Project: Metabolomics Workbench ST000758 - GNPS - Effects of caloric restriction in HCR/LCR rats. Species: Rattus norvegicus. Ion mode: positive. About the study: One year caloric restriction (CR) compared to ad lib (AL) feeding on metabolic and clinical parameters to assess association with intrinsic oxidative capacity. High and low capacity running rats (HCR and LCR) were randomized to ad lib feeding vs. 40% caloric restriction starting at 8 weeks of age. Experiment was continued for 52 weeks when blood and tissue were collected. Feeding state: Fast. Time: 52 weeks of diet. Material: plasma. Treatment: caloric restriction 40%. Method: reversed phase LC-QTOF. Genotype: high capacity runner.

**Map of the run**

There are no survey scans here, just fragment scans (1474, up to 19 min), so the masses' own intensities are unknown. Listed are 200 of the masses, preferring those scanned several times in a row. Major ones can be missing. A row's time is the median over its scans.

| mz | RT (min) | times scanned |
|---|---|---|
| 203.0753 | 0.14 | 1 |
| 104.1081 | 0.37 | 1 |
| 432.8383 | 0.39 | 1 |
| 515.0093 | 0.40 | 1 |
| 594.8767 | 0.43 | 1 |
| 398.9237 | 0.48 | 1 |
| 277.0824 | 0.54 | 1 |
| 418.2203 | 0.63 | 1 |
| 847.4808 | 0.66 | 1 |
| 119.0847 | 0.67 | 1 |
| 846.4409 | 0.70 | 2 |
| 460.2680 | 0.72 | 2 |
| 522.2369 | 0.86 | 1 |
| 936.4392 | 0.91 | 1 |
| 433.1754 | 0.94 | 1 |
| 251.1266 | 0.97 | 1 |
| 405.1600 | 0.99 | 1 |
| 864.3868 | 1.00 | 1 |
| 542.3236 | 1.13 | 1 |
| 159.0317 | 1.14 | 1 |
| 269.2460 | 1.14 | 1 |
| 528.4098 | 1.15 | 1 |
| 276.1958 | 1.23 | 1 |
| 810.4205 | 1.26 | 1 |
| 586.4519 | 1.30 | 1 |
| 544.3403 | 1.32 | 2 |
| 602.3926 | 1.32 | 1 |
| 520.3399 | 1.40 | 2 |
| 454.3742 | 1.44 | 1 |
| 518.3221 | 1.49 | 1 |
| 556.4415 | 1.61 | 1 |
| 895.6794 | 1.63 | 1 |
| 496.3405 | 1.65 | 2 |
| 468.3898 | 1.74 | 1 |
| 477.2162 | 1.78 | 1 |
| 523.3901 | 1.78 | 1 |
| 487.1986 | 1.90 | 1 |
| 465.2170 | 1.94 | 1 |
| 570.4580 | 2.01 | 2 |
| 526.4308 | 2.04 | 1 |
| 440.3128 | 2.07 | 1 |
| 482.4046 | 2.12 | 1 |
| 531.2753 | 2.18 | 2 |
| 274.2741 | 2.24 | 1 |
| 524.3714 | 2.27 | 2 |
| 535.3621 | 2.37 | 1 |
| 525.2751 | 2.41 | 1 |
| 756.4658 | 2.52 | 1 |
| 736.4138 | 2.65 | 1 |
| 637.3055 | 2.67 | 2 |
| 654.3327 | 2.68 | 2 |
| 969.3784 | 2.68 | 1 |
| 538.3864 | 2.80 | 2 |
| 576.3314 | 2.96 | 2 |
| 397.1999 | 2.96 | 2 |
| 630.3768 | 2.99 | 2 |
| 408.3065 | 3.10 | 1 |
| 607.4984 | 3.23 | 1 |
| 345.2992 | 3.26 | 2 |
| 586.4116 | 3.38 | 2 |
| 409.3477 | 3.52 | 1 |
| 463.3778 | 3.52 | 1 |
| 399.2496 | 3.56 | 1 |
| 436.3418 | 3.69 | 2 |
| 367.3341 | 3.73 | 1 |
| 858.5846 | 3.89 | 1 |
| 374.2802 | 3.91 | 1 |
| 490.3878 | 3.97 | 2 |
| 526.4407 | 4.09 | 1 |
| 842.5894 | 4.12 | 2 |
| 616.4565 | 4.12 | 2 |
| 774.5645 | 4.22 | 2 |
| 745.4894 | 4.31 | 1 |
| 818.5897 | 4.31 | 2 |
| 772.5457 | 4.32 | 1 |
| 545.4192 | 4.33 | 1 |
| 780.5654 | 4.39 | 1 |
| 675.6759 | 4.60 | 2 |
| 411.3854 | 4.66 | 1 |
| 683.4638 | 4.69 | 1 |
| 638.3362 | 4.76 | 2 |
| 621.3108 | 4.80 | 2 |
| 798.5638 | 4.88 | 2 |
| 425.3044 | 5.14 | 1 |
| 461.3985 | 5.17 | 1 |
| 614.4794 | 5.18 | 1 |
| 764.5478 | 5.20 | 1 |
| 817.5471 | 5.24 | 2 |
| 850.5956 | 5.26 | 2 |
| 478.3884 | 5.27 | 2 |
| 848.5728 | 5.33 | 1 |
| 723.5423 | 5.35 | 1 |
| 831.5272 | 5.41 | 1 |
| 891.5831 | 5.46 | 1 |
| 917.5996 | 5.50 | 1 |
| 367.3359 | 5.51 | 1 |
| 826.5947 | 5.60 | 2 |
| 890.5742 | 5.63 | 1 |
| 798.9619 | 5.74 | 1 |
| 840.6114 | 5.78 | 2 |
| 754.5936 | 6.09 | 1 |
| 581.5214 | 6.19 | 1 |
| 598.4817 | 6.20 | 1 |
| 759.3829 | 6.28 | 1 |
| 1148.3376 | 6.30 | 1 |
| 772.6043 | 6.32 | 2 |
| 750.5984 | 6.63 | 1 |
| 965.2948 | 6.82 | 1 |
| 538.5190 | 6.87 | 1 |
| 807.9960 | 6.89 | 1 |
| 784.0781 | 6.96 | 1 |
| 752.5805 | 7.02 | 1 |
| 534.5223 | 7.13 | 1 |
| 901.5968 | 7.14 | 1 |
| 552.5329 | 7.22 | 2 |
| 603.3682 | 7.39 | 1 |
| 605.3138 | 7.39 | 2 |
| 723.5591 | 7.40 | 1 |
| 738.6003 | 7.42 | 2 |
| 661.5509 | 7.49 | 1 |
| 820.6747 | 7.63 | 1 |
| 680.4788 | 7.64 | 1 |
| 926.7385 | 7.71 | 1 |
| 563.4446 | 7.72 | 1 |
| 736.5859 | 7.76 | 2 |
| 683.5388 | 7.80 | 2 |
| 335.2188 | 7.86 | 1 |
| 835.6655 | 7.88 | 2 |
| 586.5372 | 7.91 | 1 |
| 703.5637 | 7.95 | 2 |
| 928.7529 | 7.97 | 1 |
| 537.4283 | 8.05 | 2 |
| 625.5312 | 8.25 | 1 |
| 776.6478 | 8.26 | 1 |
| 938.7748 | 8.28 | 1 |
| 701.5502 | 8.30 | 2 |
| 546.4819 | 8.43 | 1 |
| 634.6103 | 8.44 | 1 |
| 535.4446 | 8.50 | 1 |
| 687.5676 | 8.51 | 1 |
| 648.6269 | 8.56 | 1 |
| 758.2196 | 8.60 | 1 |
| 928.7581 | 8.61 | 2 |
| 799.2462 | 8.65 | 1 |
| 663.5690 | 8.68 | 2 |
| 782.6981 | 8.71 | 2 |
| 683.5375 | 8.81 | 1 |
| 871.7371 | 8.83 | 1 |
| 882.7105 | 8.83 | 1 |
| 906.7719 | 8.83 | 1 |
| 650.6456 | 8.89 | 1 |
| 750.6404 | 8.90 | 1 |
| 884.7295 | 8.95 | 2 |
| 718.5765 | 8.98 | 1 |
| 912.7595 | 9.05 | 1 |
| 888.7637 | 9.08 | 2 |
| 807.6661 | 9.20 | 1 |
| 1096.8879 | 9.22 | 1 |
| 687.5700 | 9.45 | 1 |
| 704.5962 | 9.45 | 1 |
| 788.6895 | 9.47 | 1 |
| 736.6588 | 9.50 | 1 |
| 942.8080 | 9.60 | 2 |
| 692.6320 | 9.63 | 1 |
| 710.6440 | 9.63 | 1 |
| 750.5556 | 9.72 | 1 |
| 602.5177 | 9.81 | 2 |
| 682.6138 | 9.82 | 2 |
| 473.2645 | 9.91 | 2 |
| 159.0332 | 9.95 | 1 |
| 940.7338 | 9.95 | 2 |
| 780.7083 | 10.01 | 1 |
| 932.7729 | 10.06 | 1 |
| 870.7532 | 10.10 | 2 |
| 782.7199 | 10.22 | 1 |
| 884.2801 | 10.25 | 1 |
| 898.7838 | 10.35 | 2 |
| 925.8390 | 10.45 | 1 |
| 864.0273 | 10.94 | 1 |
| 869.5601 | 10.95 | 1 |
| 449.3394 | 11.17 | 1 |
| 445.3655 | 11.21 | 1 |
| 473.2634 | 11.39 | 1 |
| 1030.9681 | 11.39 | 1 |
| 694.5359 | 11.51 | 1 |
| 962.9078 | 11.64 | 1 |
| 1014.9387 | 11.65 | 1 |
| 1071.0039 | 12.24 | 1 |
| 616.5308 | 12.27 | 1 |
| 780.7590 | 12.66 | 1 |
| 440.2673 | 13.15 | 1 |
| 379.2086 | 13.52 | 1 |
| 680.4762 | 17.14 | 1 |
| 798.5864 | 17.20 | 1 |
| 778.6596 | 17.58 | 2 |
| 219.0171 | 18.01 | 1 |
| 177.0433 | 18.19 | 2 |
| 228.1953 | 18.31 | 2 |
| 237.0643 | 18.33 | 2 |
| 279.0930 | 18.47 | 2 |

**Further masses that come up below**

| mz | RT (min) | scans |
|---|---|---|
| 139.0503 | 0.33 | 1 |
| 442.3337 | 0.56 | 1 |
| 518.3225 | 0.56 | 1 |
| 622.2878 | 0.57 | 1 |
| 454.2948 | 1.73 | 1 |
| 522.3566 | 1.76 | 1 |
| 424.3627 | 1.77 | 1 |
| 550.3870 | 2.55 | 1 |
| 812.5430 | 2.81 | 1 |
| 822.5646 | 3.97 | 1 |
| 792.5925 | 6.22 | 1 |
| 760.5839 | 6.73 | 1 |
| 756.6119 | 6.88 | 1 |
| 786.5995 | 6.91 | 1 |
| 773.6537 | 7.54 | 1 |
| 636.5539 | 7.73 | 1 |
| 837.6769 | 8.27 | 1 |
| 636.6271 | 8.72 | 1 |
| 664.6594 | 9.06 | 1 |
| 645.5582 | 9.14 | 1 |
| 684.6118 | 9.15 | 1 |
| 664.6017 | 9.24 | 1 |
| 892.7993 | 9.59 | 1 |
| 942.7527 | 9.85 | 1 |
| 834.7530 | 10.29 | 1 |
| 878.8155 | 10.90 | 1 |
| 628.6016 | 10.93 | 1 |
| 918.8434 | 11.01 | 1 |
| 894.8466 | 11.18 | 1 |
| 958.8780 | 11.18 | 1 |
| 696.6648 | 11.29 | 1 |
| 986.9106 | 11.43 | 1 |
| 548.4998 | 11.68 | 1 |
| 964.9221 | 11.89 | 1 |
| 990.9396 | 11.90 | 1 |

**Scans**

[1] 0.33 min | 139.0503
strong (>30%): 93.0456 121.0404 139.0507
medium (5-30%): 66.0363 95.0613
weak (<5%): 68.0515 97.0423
C6H6N2O2, seen as [M+H]+. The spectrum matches Urocanic acid, O=C(O)C=Cc1cnc[nH]1 (MSI level 2).
Peak formulas, by exact mass: 93.0456 C5H5N2+ loss of CH2O2 | 95.0613 C5H7N2+ loss of CO2 | 121.0404 C6H5N2O+ loss of H2O | 139.0507 C6H7N2O2+ (precursor)

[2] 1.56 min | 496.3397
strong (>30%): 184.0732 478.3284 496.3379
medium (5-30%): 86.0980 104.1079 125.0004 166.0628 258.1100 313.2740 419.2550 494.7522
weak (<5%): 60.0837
Lipid: LPC 16:0 (C24H50NO7P, [M+H]+). Branching and the place of the chain on the backbone are not determined.
Peak formulas, by exact mass: 104.1079 C5H14NO+ | 125.0004 C2H6O4P+ | 166.0628 C5H13NO3P+ | 184.0732 C5H15NO4P+ | 258.1100 C8H21NO6P+ | 313.2740 C19H37O3+ | 419.2550 C21H40O6P+ | 478.3284 C24H49NO6P+ loss of H2O | 496.3379 C24H51NO7P+ (precursor)

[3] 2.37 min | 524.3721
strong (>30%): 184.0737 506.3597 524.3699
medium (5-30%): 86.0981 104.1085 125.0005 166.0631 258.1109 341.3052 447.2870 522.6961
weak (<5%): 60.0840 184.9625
Fragments are those of a lysophosphatidylcholine. Mass fits LPC 18:0, C26H54NO7P, as [M+H]+.
Peak formulas, by exact mass: 125.0005 C2H6O4P+ | 166.0631 C5H13NO3P+ | 184.0737 C5H15NO4P+ | 258.1109 C8H21NO6P+ | 341.3052 C21H41O3+ | 447.2870 C23H44O6P+ | 506.3597 C26H53NO6P+ loss of H2O | 524.3699 C26H55NO7P+ (precursor)

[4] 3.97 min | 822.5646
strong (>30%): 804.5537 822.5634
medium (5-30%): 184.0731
Likely the lipid PC 38:6;O (C46H80NO9P, [M+H]+).
Peak formulas, by exact mass: 184.0731 C5H15NO4P+ | 804.5537 C46H79NO8P+ loss of H2O | 822.5634 C46H81NO9P+ (precursor)

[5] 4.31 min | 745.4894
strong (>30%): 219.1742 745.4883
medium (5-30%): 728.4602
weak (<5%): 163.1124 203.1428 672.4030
Tentatively CC(C)(C)c1cc(Cn2c(=O)n(Cc3cc(C(C)(C)C)c(O)c(C(C)(C)C)c3)c(=O)n(Cc3cc(C(C)(C)C)c(O)c(C(C)(C)C)c3)c2=O)ccc1O (C44H61N3O6, [M+NH4]+).
Peak formulas, by exact mass: 163.1124 C11H15O+ | 219.1742 C15H23O+ | 728.4602 C44H62N3O6+ loss of NH3 | 745.4883 C44H65N4O6+ (precursor)
Chance of each structure for C44H61N3O6 [M+NH4]+: CC(C)(C)c1cc(Cn2c(=O)n(Cc3cc(C(C)(C)C)c(O)c(C(C)(C)C)c3)c(=O)n(Cc3cc(C(C)(C)C)c(O)c(C(C)(C)C)c3)c2=O)ccc1O (0.67) | none of these (0.33)

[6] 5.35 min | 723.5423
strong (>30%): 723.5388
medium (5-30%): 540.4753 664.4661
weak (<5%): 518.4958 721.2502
A weak lead: SM 34:2;O2, C39H77N2O6P, [M+Na]+.
Peak formulas, by exact mass: 664.4661 C36H68NNaO6P+ loss of C3H9N | 723.5388 C39H77N2NaO6P+ (precursor)

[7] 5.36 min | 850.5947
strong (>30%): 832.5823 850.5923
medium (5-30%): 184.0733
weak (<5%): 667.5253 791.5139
Likely the lipid PC 40:6;O (C48H84NO9P, [M+H]+).
Peak formulas, by exact mass: 184.0733 C5H15NO4P+ | 832.5823 C48H83NO8P+ loss of H2O | 850.5923 C48H85NO9P+ (precursor)

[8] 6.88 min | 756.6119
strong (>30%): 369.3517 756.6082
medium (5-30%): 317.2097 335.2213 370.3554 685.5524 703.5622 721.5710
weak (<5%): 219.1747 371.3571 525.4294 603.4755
Tentatively CCCCCC(O)C=CC1C(O)CC(O)C1CC(=O)CCCCC(=O)OC1CCC2(C)C(=CCC3C2CCC2(C)C(C(C)CCCC(C)C)CCC32)C1 (C47H78O6, [M+NH4]+). Likely class: Steroids and steroid derivatives.
Peak formulas, by exact mass: 335.2213 C20H31O4+ | 369.3517 C27H45+ | 756.6082 C47H82NO6+ (precursor)
Chance of each structure for C47H78O6 [M+NH4]+: CCCCCC(O)C=CC1C(O)CC(O)C1CC(=O)CCCCC(=O)OC1CCC2(C)C(=CCC3C2CCC2(C)C(C(C)CCCC(C)C)CCC32)C1 (0.56) | CCCCCC(O)C=CC1OC(O)CC(O)C1CC=CCCCC(=O)OC1CCC2(C)C(=CCC3C2CCC2(C)C(C(C)CCCC(C)C)CCC32)C1 (0.25) | none of these (0.19)

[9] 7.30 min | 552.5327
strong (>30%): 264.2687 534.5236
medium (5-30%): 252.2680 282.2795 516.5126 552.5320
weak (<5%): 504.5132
ceramide; Cer 18:1;O2/17:0; C35H69NO3; [M+H]+. Double-bond positions are not determined.
Peak formulas, by exact mass: 252.2680 C17H34N+ | 264.2687 C18H34N+ | 282.2795 C18H36NO+ | 516.5126 C35H66NO+ loss of 2 H2O | 534.5236 C35H68NO2+ loss of H2O | 552.5320 C35H70NO3+ (precursor)

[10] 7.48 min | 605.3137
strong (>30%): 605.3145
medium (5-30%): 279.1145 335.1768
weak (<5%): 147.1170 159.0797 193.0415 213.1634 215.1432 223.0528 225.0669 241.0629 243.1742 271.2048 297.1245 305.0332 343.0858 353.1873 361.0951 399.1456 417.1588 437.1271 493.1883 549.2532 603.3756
Formula C33H50O6P2, ion [M+H]+. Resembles Bis (2,4-di-tert-butylphenyl) pentaerythritol diphosphite (CC(C)(C)c1ccc(OP2OCC3(CO2)COP(Oc2ccc(C(C)(C)C)cc2C(C)(C)C)OC3)c(C(C)(C)C)c1) but not peak for peak; possibly an isomer.
Peak formulas, by exact mass: 213.1634 C16H21+ | 215.1432 C15H19O+ | 223.0528 C11H12O3P+ | 243.1742 C17H23O+ | 271.2048 C19H27O+ | 279.1145 C15H20O3P+ | 605.3145 C33H51O6P2+ (precursor)

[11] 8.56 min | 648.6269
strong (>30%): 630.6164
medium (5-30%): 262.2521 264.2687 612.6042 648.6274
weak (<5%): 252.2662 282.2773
A weak lead: Cer 42:2;O2, C42H81NO3, [M+H]+.
Peak formulas, by exact mass: 262.2521 C18H32N+ | 264.2687 C18H34N+ | 630.6164 C42H80NO2+ loss of H2O | 648.6274 C42H82NO3+ (precursor)

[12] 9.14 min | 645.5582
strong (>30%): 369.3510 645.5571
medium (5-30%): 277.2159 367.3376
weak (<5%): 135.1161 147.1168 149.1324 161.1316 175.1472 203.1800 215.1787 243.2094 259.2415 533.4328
A weak lead: CE 18:4, C45H72O2, [M+H]+.
Peak formulas, by exact mass: 277.2159 C18H29O2+ | 367.3376 C27H43+ | 369.3510 C27H45+ | 645.5571 C45H73O2+ (precursor)

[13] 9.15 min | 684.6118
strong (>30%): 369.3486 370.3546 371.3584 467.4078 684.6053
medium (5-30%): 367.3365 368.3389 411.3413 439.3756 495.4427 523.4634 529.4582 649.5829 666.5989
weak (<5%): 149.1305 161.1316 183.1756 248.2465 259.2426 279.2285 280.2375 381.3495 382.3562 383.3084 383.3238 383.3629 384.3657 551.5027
[M+NH4]+ of TG 38:0, C41H78O6 (rule-based lipid annotation). Only the total of carbons and double bonds is known.
Peak formulas, by exact mass: 367.3365 C27H43+ | 467.4078 C29H55O4+ | 495.4427 C31H59O4+ | 551.5027 C35H67O4+

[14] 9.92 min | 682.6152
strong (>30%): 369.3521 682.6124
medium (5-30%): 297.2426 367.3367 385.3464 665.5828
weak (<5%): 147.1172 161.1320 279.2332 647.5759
Lipid CE 18:2;O (C45H76O3, [M+NH4]+); chains and positions are not fixed.
Peak formulas, by exact mass: 297.2426 C18H33O3+ | 367.3367 C27H43+ | 369.3521 C27H45+ | 385.3464 C27H45O+ | 682.6124 C45H80NO3+ (precursor)

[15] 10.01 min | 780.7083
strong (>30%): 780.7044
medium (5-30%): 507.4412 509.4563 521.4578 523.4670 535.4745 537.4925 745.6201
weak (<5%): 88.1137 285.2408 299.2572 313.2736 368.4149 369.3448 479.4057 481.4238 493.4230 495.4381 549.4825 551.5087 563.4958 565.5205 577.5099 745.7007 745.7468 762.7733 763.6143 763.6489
triacylglycerol; TG 45:1; C48H90O6; [M+NH4]+.
Peak formulas, by exact mass: 313.2736 C19H37O3+ | 481.4238 C30H57O4+ | 507.4412 C32H59O4+ | 509.4563 C32H61O4+ | 521.4578 C33H61O4+ | 535.4745 C34H63O4+ | 565.5205 C36H69O4+ | 780.7044 C48H94NO6+ (precursor)

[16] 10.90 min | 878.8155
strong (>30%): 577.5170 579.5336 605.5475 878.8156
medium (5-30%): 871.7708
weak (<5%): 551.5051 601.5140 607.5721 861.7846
[M+NH4]+ of TG 52:1, C55H104O6 (rule-based lipid annotation).
Peak formulas, by exact mass: 551.5051 C35H67O4+ | 577.5170 C37H69O4+ | 579.5336 C37H71O4+ | 878.8156 C55H108NO6+ (precursor)

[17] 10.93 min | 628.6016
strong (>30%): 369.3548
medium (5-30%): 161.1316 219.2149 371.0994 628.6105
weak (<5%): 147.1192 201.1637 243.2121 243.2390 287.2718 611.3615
CE 15:0, C42H74O2, [M+NH4]+; cholesteryl ester by its class-specific fragments.

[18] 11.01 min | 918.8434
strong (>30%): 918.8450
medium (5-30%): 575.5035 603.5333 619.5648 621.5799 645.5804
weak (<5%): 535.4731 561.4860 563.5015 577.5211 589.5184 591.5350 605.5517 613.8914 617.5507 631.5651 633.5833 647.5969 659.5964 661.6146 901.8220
Level 3: TG 55:2 | C58H108O6 | [M+NH4]+.
Peak formulas, by exact mass: 535.4731 C34H63O4+ | 561.4860 C36H65O4+ | 563.5015 C36H67O4+ | 575.5035 C37H67O4+ | 577.5211 C37H69O4+ | 589.5184 C38H69O4+ | 591.5350 C38H71O4+ | 603.5333 C39H71O4+ | 605.5517 C39H73O4+ | 617.5507 C40H73O4+ | 619.5648 C40H75O4+ | 621.5799 C40H77O4+ | 631.5651 C41H75O4+ | 633.5833 C41H77O4+ | 645.5804 C42H77O4+ | 647.5969 C42H79O4+ | 659.5964 C43H79O4+ | 661.6146 C43H81O4+ | 901.8220 C58H109O6+ loss of NH3 | 918.8450 C58H112NO6+ (precursor)

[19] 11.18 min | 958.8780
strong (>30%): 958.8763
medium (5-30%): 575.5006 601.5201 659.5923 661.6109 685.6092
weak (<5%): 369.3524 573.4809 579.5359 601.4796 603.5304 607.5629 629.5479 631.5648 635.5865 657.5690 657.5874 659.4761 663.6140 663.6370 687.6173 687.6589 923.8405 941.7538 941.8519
Level 3: TG 58:3 | C61H112O6 | [M+NH4]+.
Peak formulas, by exact mass: 579.5359 C37H71O4+ | 601.5201 C39H69O4+ | 629.5479 C41H73O4+ | 631.5648 C41H75O4+ | 661.6109 C43H81O4+ | 687.6173 C44H81NO4+• | 923.8405 C61H111O5+ loss of H2O + NH3 | 941.8519 C61H113O6+ loss of NH3 | 958.8763 C61H116NO6+ (precursor)

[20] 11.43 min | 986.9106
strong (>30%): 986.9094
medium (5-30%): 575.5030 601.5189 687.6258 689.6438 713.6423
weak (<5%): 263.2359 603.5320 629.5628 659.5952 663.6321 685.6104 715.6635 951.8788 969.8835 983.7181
[M+NH4]+ of TG 60:3, C63H116O6 (rule-based lipid annotation).
Peak formulas, by exact mass: 575.5030 C37H67O4+ | 601.5189 C39H69O4+ | 659.5952 C43H79O4+ | 685.6104 C45H81O4+ | 687.6258 C45H83O4+ | 689.6438 C45H85O4+ | 713.6423 C47H85O4+ | 715.6635 C47H87O4+ | 969.8835 C63H117O6+ loss of NH3 | 986.9094 C63H120NO6+ (precursor)

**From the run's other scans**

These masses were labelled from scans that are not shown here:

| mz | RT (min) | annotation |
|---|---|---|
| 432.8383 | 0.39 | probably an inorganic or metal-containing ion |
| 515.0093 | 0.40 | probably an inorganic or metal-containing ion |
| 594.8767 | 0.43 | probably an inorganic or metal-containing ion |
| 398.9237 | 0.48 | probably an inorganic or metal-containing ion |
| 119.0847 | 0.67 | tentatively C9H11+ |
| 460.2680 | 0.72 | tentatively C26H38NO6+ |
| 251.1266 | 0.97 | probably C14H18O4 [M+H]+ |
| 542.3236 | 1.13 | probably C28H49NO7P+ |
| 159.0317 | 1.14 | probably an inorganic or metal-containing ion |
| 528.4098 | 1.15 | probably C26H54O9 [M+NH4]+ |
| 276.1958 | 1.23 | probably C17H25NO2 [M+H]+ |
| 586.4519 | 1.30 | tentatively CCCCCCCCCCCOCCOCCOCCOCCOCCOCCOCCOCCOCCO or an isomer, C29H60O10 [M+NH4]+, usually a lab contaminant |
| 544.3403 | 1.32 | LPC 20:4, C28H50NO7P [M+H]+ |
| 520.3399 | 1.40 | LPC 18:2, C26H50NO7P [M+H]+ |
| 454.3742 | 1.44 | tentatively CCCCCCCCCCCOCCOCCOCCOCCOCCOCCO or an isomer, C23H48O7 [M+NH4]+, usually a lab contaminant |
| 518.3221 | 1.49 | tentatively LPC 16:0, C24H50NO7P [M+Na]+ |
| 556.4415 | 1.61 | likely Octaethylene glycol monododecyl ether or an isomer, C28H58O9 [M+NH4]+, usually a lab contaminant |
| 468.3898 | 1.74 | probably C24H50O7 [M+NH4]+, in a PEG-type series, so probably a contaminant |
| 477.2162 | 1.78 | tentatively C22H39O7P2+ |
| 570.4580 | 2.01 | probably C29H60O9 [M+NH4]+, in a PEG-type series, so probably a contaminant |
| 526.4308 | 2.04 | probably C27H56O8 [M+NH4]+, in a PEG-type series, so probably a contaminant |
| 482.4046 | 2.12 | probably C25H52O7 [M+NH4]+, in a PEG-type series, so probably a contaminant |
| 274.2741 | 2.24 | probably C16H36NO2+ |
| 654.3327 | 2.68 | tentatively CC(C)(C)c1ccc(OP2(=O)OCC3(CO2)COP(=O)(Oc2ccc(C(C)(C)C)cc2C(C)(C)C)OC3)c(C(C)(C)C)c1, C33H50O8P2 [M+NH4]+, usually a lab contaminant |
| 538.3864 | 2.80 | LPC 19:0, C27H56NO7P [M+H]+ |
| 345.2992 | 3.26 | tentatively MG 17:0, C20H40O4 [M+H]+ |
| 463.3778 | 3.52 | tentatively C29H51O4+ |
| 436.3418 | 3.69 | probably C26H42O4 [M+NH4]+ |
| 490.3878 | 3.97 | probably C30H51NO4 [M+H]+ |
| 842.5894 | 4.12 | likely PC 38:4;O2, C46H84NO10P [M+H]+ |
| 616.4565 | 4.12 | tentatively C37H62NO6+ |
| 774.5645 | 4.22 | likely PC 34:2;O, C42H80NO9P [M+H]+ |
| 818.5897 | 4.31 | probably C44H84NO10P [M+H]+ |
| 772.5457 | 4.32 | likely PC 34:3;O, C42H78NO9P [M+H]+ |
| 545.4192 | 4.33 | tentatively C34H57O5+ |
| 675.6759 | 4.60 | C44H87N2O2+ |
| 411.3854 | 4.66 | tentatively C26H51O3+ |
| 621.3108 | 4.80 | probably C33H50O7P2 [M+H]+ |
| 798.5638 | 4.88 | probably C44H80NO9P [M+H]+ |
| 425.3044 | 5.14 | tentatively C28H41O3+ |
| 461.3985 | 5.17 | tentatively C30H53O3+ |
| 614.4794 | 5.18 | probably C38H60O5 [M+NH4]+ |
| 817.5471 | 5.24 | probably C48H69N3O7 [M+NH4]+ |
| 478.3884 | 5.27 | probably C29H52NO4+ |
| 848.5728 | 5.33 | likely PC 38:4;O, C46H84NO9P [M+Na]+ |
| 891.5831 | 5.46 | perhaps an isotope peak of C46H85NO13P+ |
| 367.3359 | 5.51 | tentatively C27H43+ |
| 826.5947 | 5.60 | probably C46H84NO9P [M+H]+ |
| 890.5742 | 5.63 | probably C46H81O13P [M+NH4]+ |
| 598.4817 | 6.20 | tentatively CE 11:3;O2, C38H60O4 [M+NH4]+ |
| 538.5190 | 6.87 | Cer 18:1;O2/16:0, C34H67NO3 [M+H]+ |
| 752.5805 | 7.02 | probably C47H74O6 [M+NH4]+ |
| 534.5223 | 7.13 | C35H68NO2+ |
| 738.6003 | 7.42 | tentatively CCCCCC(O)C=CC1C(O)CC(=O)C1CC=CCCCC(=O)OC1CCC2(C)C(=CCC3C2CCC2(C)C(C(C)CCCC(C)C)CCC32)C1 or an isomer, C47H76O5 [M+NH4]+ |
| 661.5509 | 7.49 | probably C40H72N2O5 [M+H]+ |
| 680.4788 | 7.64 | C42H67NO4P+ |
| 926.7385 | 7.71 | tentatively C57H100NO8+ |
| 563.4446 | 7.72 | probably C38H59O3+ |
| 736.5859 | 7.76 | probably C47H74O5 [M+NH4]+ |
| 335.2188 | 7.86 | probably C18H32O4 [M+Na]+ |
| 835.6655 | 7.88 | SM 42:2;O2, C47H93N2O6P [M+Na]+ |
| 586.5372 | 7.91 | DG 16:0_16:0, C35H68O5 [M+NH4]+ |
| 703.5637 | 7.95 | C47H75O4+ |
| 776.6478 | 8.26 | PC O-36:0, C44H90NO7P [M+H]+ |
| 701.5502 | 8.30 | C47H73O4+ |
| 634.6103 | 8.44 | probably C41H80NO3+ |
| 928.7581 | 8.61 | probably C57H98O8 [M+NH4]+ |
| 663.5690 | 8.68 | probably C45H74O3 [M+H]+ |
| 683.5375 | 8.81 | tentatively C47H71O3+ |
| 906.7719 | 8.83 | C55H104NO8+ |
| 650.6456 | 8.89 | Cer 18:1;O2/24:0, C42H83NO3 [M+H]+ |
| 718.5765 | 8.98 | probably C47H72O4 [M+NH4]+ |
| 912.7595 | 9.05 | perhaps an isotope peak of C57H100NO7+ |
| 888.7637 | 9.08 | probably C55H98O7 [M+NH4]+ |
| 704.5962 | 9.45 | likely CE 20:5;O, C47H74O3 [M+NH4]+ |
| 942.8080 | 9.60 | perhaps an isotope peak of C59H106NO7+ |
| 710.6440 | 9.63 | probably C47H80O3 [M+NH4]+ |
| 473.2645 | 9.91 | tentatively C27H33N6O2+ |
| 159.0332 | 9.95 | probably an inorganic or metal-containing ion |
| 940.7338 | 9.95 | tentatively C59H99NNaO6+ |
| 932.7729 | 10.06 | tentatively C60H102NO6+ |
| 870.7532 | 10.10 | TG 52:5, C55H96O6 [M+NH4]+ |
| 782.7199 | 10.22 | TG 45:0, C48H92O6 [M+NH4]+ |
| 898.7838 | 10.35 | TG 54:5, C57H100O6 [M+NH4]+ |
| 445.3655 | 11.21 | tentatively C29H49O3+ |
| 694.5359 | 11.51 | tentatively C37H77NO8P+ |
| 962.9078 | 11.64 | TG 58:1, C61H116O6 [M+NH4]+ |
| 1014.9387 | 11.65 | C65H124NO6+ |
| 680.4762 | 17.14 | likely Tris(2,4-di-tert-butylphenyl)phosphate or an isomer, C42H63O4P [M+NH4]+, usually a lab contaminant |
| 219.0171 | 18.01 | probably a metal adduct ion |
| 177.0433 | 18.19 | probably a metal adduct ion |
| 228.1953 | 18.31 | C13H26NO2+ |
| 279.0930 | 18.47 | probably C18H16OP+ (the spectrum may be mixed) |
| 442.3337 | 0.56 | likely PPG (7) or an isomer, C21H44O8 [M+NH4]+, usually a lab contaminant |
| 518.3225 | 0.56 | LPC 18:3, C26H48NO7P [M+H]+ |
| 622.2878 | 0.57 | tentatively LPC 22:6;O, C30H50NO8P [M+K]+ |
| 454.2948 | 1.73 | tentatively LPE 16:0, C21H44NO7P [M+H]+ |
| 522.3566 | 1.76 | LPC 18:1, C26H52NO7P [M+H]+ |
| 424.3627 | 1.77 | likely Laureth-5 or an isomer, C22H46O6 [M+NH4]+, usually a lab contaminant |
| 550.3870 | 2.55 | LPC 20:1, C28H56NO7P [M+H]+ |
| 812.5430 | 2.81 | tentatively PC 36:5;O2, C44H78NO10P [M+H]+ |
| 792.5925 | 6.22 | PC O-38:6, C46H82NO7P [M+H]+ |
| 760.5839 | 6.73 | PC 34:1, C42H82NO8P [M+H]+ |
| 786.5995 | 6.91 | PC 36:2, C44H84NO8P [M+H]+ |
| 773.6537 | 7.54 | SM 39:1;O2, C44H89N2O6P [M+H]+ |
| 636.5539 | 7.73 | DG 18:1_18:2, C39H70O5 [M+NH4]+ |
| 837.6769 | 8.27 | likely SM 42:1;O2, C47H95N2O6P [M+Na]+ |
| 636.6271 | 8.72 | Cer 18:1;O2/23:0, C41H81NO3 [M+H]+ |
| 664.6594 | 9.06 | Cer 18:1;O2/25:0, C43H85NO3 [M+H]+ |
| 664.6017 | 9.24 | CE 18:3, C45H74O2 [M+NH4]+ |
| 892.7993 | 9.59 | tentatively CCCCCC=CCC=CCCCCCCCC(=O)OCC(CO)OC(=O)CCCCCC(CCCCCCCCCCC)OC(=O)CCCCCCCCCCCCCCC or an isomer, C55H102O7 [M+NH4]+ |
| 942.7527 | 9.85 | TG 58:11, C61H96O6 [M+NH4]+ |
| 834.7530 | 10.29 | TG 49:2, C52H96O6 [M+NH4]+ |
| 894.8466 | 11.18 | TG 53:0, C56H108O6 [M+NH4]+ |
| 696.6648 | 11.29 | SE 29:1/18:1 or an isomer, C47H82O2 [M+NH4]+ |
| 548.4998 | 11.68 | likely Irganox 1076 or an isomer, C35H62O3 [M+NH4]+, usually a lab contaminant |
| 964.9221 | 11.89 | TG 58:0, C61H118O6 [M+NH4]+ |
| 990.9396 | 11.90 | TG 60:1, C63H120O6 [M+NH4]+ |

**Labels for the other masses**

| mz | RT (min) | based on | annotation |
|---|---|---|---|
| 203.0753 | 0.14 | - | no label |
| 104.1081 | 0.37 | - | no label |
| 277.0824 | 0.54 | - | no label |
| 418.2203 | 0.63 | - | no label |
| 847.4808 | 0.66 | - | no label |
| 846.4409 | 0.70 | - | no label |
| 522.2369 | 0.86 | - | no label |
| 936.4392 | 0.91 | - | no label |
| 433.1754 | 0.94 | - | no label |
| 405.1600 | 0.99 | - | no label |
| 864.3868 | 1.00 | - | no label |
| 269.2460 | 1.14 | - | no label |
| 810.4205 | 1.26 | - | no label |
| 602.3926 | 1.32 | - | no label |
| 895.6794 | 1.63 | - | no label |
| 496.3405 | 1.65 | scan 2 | LPC 16:0, C24H50NO7P [M+H]+ |
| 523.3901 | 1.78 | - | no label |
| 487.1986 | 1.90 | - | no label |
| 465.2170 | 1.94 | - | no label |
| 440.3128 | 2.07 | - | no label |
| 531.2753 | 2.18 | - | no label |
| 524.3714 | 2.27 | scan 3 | LPC 18:0, C26H54NO7P [M+H]+ |
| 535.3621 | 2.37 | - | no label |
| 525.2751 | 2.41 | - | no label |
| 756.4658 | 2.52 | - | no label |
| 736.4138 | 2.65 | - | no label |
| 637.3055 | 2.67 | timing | probably [M+H]+ of the molecule that gives 654.3327 (C33H50O8P2), usually a lab contaminant |
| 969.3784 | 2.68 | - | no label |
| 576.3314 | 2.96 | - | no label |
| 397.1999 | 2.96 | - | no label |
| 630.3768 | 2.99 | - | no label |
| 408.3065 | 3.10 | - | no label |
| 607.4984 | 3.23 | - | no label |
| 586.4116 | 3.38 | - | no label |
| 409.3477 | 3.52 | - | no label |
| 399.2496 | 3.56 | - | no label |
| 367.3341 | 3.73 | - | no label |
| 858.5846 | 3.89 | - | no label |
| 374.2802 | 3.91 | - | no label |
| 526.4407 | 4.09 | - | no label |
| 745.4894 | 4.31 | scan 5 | tentatively CC(C)(C)c1cc(Cn2c(=O)n(Cc3cc(C(C)(C)C)c(O)c(C(C)(C)C)c3)c(=O)n(Cc3cc(C(C)(C)C)c(O)c(C(C)(C)C)c3)c2=O)ccc1O, C44H61N3O6 [M+NH4]+, usually a lab contaminant |
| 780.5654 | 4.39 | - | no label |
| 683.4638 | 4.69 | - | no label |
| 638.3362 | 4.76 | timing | probably [M+NH4]+ of the molecule that gives 621.3108 (C33H50O7P2) |
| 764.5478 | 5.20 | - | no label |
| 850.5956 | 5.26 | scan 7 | likely PC 40:6;O, C48H84NO9P [M+H]+ |
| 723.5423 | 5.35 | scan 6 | tentatively SM 34:2;O2, C39H77N2O6P [M+Na]+ |
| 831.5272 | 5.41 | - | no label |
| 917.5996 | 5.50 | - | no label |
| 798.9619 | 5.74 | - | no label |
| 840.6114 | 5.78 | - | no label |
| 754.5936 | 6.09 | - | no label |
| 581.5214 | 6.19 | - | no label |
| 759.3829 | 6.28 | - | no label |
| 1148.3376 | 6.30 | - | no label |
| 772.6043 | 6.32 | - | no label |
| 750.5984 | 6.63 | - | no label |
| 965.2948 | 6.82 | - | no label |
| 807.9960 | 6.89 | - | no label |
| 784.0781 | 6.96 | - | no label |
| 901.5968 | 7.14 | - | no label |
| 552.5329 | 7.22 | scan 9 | Cer 18:1;O2/17:0, C35H69NO3 [M+H]+ |
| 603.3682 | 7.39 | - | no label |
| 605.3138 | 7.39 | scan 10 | tentatively Bis (2,4-di-tert-butylphenyl) pentaerythritol diphosphite or an isomer, C33H50O6P2 [M+H]+, usually a lab contaminant |
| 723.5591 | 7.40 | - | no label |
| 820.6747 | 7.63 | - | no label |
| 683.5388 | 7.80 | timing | probably [M+H-2H2O]+ of the molecule that gives 736.5859 (C47H74O5) |
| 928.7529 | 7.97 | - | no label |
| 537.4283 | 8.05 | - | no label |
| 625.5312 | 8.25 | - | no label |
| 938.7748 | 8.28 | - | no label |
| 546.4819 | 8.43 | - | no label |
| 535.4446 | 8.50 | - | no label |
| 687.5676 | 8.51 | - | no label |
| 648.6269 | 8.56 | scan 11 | tentatively Cer 42:2;O2, C42H81NO3 [M+H]+ |
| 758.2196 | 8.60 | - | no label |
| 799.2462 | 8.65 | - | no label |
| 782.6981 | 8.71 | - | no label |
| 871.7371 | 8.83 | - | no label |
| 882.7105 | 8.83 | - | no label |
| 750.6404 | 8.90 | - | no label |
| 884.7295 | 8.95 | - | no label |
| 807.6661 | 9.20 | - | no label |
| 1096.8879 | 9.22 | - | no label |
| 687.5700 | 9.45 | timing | probably [M+H]+ of the molecule that gives 704.5962 (likely CE 20:5;O) |
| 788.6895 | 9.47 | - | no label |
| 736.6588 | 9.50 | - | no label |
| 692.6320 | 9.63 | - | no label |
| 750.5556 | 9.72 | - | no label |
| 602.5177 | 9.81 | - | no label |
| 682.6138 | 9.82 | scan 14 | CE 18:2;O, C45H76O3 [M+NH4]+ |
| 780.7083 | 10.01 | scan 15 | TG 45:1, C48H90O6 [M+NH4]+ |
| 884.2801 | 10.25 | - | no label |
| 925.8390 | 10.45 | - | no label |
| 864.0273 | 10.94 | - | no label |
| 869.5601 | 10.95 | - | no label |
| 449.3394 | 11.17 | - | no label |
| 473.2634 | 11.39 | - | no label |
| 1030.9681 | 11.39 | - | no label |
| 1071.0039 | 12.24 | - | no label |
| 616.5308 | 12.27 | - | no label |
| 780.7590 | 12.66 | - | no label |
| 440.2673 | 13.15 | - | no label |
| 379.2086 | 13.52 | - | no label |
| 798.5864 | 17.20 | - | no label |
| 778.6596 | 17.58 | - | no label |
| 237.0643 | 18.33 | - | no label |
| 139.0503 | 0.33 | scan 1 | putatively Urocanic acid, C6H6N2O2 [M+H]+ |
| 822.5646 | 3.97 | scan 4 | likely PC 38:6;O, C46H80NO9P [M+H]+ |
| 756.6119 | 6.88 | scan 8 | tentatively CCCCCC(O)C=CC1C(O)CC(O)C1CC(=O)CCCCC(=O)OC1CCC2(C)C(=CCC3C2CCC2(C)C(C(C)CCCC(C)C)CCC32)C1, C47H78O6 [M+NH4]+ |
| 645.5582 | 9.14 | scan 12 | tentatively CE 18:4, C45H72O2 [M+H]+ |
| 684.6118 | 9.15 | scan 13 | TG 38:0, C41H78O6 [M+NH4]+ |
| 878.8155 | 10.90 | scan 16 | TG 52:1, C55H104O6 [M+NH4]+ |
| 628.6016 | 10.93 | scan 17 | CE 15:0, C42H74O2 [M+NH4]+ |
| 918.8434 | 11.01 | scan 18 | TG 55:2, C58H108O6 [M+NH4]+ |
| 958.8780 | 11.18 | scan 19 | TG 58:3, C61H112O6 [M+NH4]+ |
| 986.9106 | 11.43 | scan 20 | TG 60:3, C63H116O6 [M+NH4]+ |

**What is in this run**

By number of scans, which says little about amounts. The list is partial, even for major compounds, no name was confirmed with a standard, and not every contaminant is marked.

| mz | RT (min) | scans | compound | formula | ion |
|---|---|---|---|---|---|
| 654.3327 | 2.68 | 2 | tentatively CC(C)(C)c1ccc(OP2(=O)OCC3(CO2)COP(=O)(Oc2ccc(C(C)(C)C)cc2C(C)(C)C)OC3)c(C(C)(C)C)c1, usually a lab contaminant | C33H50O8P2 | [M+NH4]+ |
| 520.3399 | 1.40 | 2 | LPC 18:2 | C26H50NO7P | [M+H]+ |
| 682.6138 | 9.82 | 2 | CE 18:2;O | C45H76O3 | [M+NH4]+ |
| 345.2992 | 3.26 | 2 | tentatively MG 17:0 | C20H40O4 | [M+H]+ |
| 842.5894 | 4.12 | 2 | likely PC 38:4;O2 | C46H84NO10P | [M+H]+ |
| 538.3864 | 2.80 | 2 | LPC 19:0 | C27H56NO7P | [M+H]+ |
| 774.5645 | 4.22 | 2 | likely PC 34:2;O | C42H80NO9P | [M+H]+ |
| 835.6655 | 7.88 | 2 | SM 42:2;O2 | C47H93N2O6P | [M+Na]+ |
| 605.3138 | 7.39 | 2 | tentatively Bis (2,4-di-tert-butylphenyl) pentaerythritol diphosphite or an isomer, usually a lab contaminant | C33H50O6P2 | [M+H]+ |
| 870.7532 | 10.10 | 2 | TG 52:5 | C55H96O6 | [M+NH4]+ |
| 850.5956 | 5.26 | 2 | likely PC 40:6;O | C48H84NO9P | [M+H]+ |
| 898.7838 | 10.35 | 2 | TG 54:5 | C57H100O6 | [M+NH4]+ |
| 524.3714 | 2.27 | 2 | LPC 18:0 | C26H54NO7P | [M+H]+ |
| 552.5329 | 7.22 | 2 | Cer 18:1;O2/17:0 | C35H69NO3 | [M+H]+ |
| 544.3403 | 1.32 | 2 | LPC 20:4 | C28H50NO7P | [M+H]+ |
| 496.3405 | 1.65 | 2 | LPC 16:0 | C24H50NO7P | [M+H]+ |
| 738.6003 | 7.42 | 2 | tentatively CCCCCC(O)C=CC1C(O)CC(=O)C1CC=CCCCC(=O)OC1CCC2(C)C(=CCC3C2CCC2(C)C(C(C)CCCC(C)C)CCC32)C1 or an isomer | C47H76O5 | [M+NH4]+ |
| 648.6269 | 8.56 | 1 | tentatively Cer 42:2;O2 | C42H81NO3 | [M+H]+ |
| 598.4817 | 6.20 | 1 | tentatively CE 11:3;O2 | C38H60O4 | [M+NH4]+ |
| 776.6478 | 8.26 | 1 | PC O-36:0 | C44H90NO7P | [M+H]+ |
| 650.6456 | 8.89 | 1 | Cer 18:1;O2/24:0 | C42H83NO3 | [M+H]+ |
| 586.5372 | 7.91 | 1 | DG 16:0_16:0 | C35H68O5 | [M+NH4]+ |
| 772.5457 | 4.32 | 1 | likely PC 34:3;O | C42H78NO9P | [M+H]+ |
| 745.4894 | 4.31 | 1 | tentatively CC(C)(C)c1cc(Cn2c(=O)n(Cc3cc(C(C)(C)C)c(O)c(C(C)(C)C)c3)c(=O)n(Cc3cc(C(C)(C)C)c(O)c(C(C)(C)C)c3)c2=O)ccc1O, usually a lab contaminant | C44H61N3O6 | [M+NH4]+ |
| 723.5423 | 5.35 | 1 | tentatively SM 34:2;O2 | C39H77N2O6P | [M+Na]+ |
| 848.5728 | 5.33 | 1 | likely PC 38:4;O | C46H84NO9P | [M+Na]+ |
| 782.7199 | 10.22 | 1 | TG 45:0 | C48H92O6 | [M+NH4]+ |
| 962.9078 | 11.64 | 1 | TG 58:1 | C61H116O6 | [M+NH4]+ |
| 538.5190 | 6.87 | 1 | Cer 18:1;O2/16:0 | C34H67NO3 | [M+H]+ |
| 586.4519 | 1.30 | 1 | tentatively CCCCCCCCCCCOCCOCCOCCOCCOCCOCCOCCOCCOCCO or an isomer, usually a lab contaminant | C29H60O10 | [M+NH4]+ |
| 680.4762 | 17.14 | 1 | likely Tris(2,4-di-tert-butylphenyl)phosphate or an isomer, usually a lab contaminant | C42H63O4P | [M+NH4]+ |
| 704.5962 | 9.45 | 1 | likely CE 20:5;O | C47H74O3 | [M+NH4]+ |
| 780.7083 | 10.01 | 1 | TG 45:1 | C48H90O6 | [M+NH4]+ |
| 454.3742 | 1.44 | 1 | tentatively CCCCCCCCCCCOCCOCCOCCOCCOCCOCCO or an isomer, usually a lab contaminant | C23H48O7 | [M+NH4]+ |
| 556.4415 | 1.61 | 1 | likely Octaethylene glycol monododecyl ether or an isomer, usually a lab contaminant | C28H58O9 | [M+NH4]+ |
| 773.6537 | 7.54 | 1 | SM 39:1;O2 | C44H89N2O6P | [M+H]+ |
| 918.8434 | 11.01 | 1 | TG 55:2 | C58H108O6 | [M+NH4]+ |
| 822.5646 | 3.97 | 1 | likely PC 38:6;O | C46H80NO9P | [M+H]+ |
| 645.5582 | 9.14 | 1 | tentatively CE 18:4 | C45H72O2 | [M+H]+ |
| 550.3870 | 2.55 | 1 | LPC 20:1 | C28H56NO7P | [M+H]+ |
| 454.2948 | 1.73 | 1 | tentatively LPE 16:0 | C21H44NO7P | [M+H]+ |
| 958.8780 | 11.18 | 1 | TG 58:3 | C61H112O6 | [M+NH4]+ |
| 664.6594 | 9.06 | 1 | Cer 18:1;O2/25:0 | C43H85NO3 | [M+H]+ |
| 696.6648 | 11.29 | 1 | SE 29:1/18:1 or an isomer | C47H82O2 | [M+NH4]+ |
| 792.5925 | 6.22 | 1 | PC O-38:6 | C46H82NO7P | [M+H]+ |
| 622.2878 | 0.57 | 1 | tentatively LPC 22:6;O | C30H50NO8P | [M+K]+ |
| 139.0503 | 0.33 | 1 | putatively Urocanic acid | C6H6N2O2 | [M+H]+ |
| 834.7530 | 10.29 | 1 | TG 49:2 | C52H96O6 | [M+NH4]+ |
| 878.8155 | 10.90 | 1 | TG 52:1 | C55H104O6 | [M+NH4]+ |
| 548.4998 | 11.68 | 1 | likely Irganox 1076 or an isomer, usually a lab contaminant | C35H62O3 | [M+NH4]+ |
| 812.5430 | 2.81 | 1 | tentatively PC 36:5;O2 | C44H78NO10P | [M+H]+ |
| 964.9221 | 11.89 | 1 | TG 58:0 | C61H118O6 | [M+NH4]+ |
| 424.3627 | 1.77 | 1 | likely Laureth-5 or an isomer, usually a lab contaminant | C22H46O6 | [M+NH4]+ |
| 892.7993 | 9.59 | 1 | tentatively CCCCCC=CCC=CCCCCCCCC(=O)OCC(CO)OC(=O)CCCCCC(CCCCCCCCCCC)OC(=O)CCCCCCCCCCCCCCC or an isomer | C55H102O7 | [M+NH4]+ |
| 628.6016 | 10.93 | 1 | CE 15:0 | C42H74O2 | [M+NH4]+ |
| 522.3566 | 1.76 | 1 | LPC 18:1 | C26H52NO7P | [M+H]+ |
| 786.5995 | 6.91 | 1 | PC 36:2 | C44H84NO8P | [M+H]+ |
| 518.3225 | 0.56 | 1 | LPC 18:3 | C26H48NO7P | [M+H]+ |
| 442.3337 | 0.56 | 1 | likely PPG (7) or an isomer, usually a lab contaminant | C21H44O8 | [M+NH4]+ |
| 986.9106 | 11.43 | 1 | TG 60:3 | C63H116O6 | [M+NH4]+ |
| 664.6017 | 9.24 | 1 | CE 18:3 | C45H74O2 | [M+NH4]+ |
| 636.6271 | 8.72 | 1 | Cer 18:1;O2/23:0 | C41H81NO3 | [M+H]+ |
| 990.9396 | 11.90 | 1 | TG 60:1 | C63H120O6 | [M+NH4]+ |
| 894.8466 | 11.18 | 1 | TG 53:0 | C56H108O6 | [M+NH4]+ |
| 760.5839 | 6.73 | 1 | PC 34:1 | C42H82NO8P | [M+H]+ |
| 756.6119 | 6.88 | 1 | tentatively CCCCCC(O)C=CC1C(O)CC(O)C1CC(=O)CCCCC(=O)OC1CCC2(C)C(=CCC3C2CCC2(C)C(C(C)CCCC(C)C)CCC32)C1 | C47H78O6 | [M+NH4]+ |
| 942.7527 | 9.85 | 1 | TG 58:11 | C61H96O6 | [M+NH4]+ |
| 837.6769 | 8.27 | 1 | likely SM 42:1;O2 | C47H95N2O6P | [M+Na]+ |
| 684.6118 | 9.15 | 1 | TG 38:0 | C41H78O6 | [M+NH4]+ |
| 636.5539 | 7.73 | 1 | DG 18:1_18:2 | C39H70O5 | [M+NH4]+ |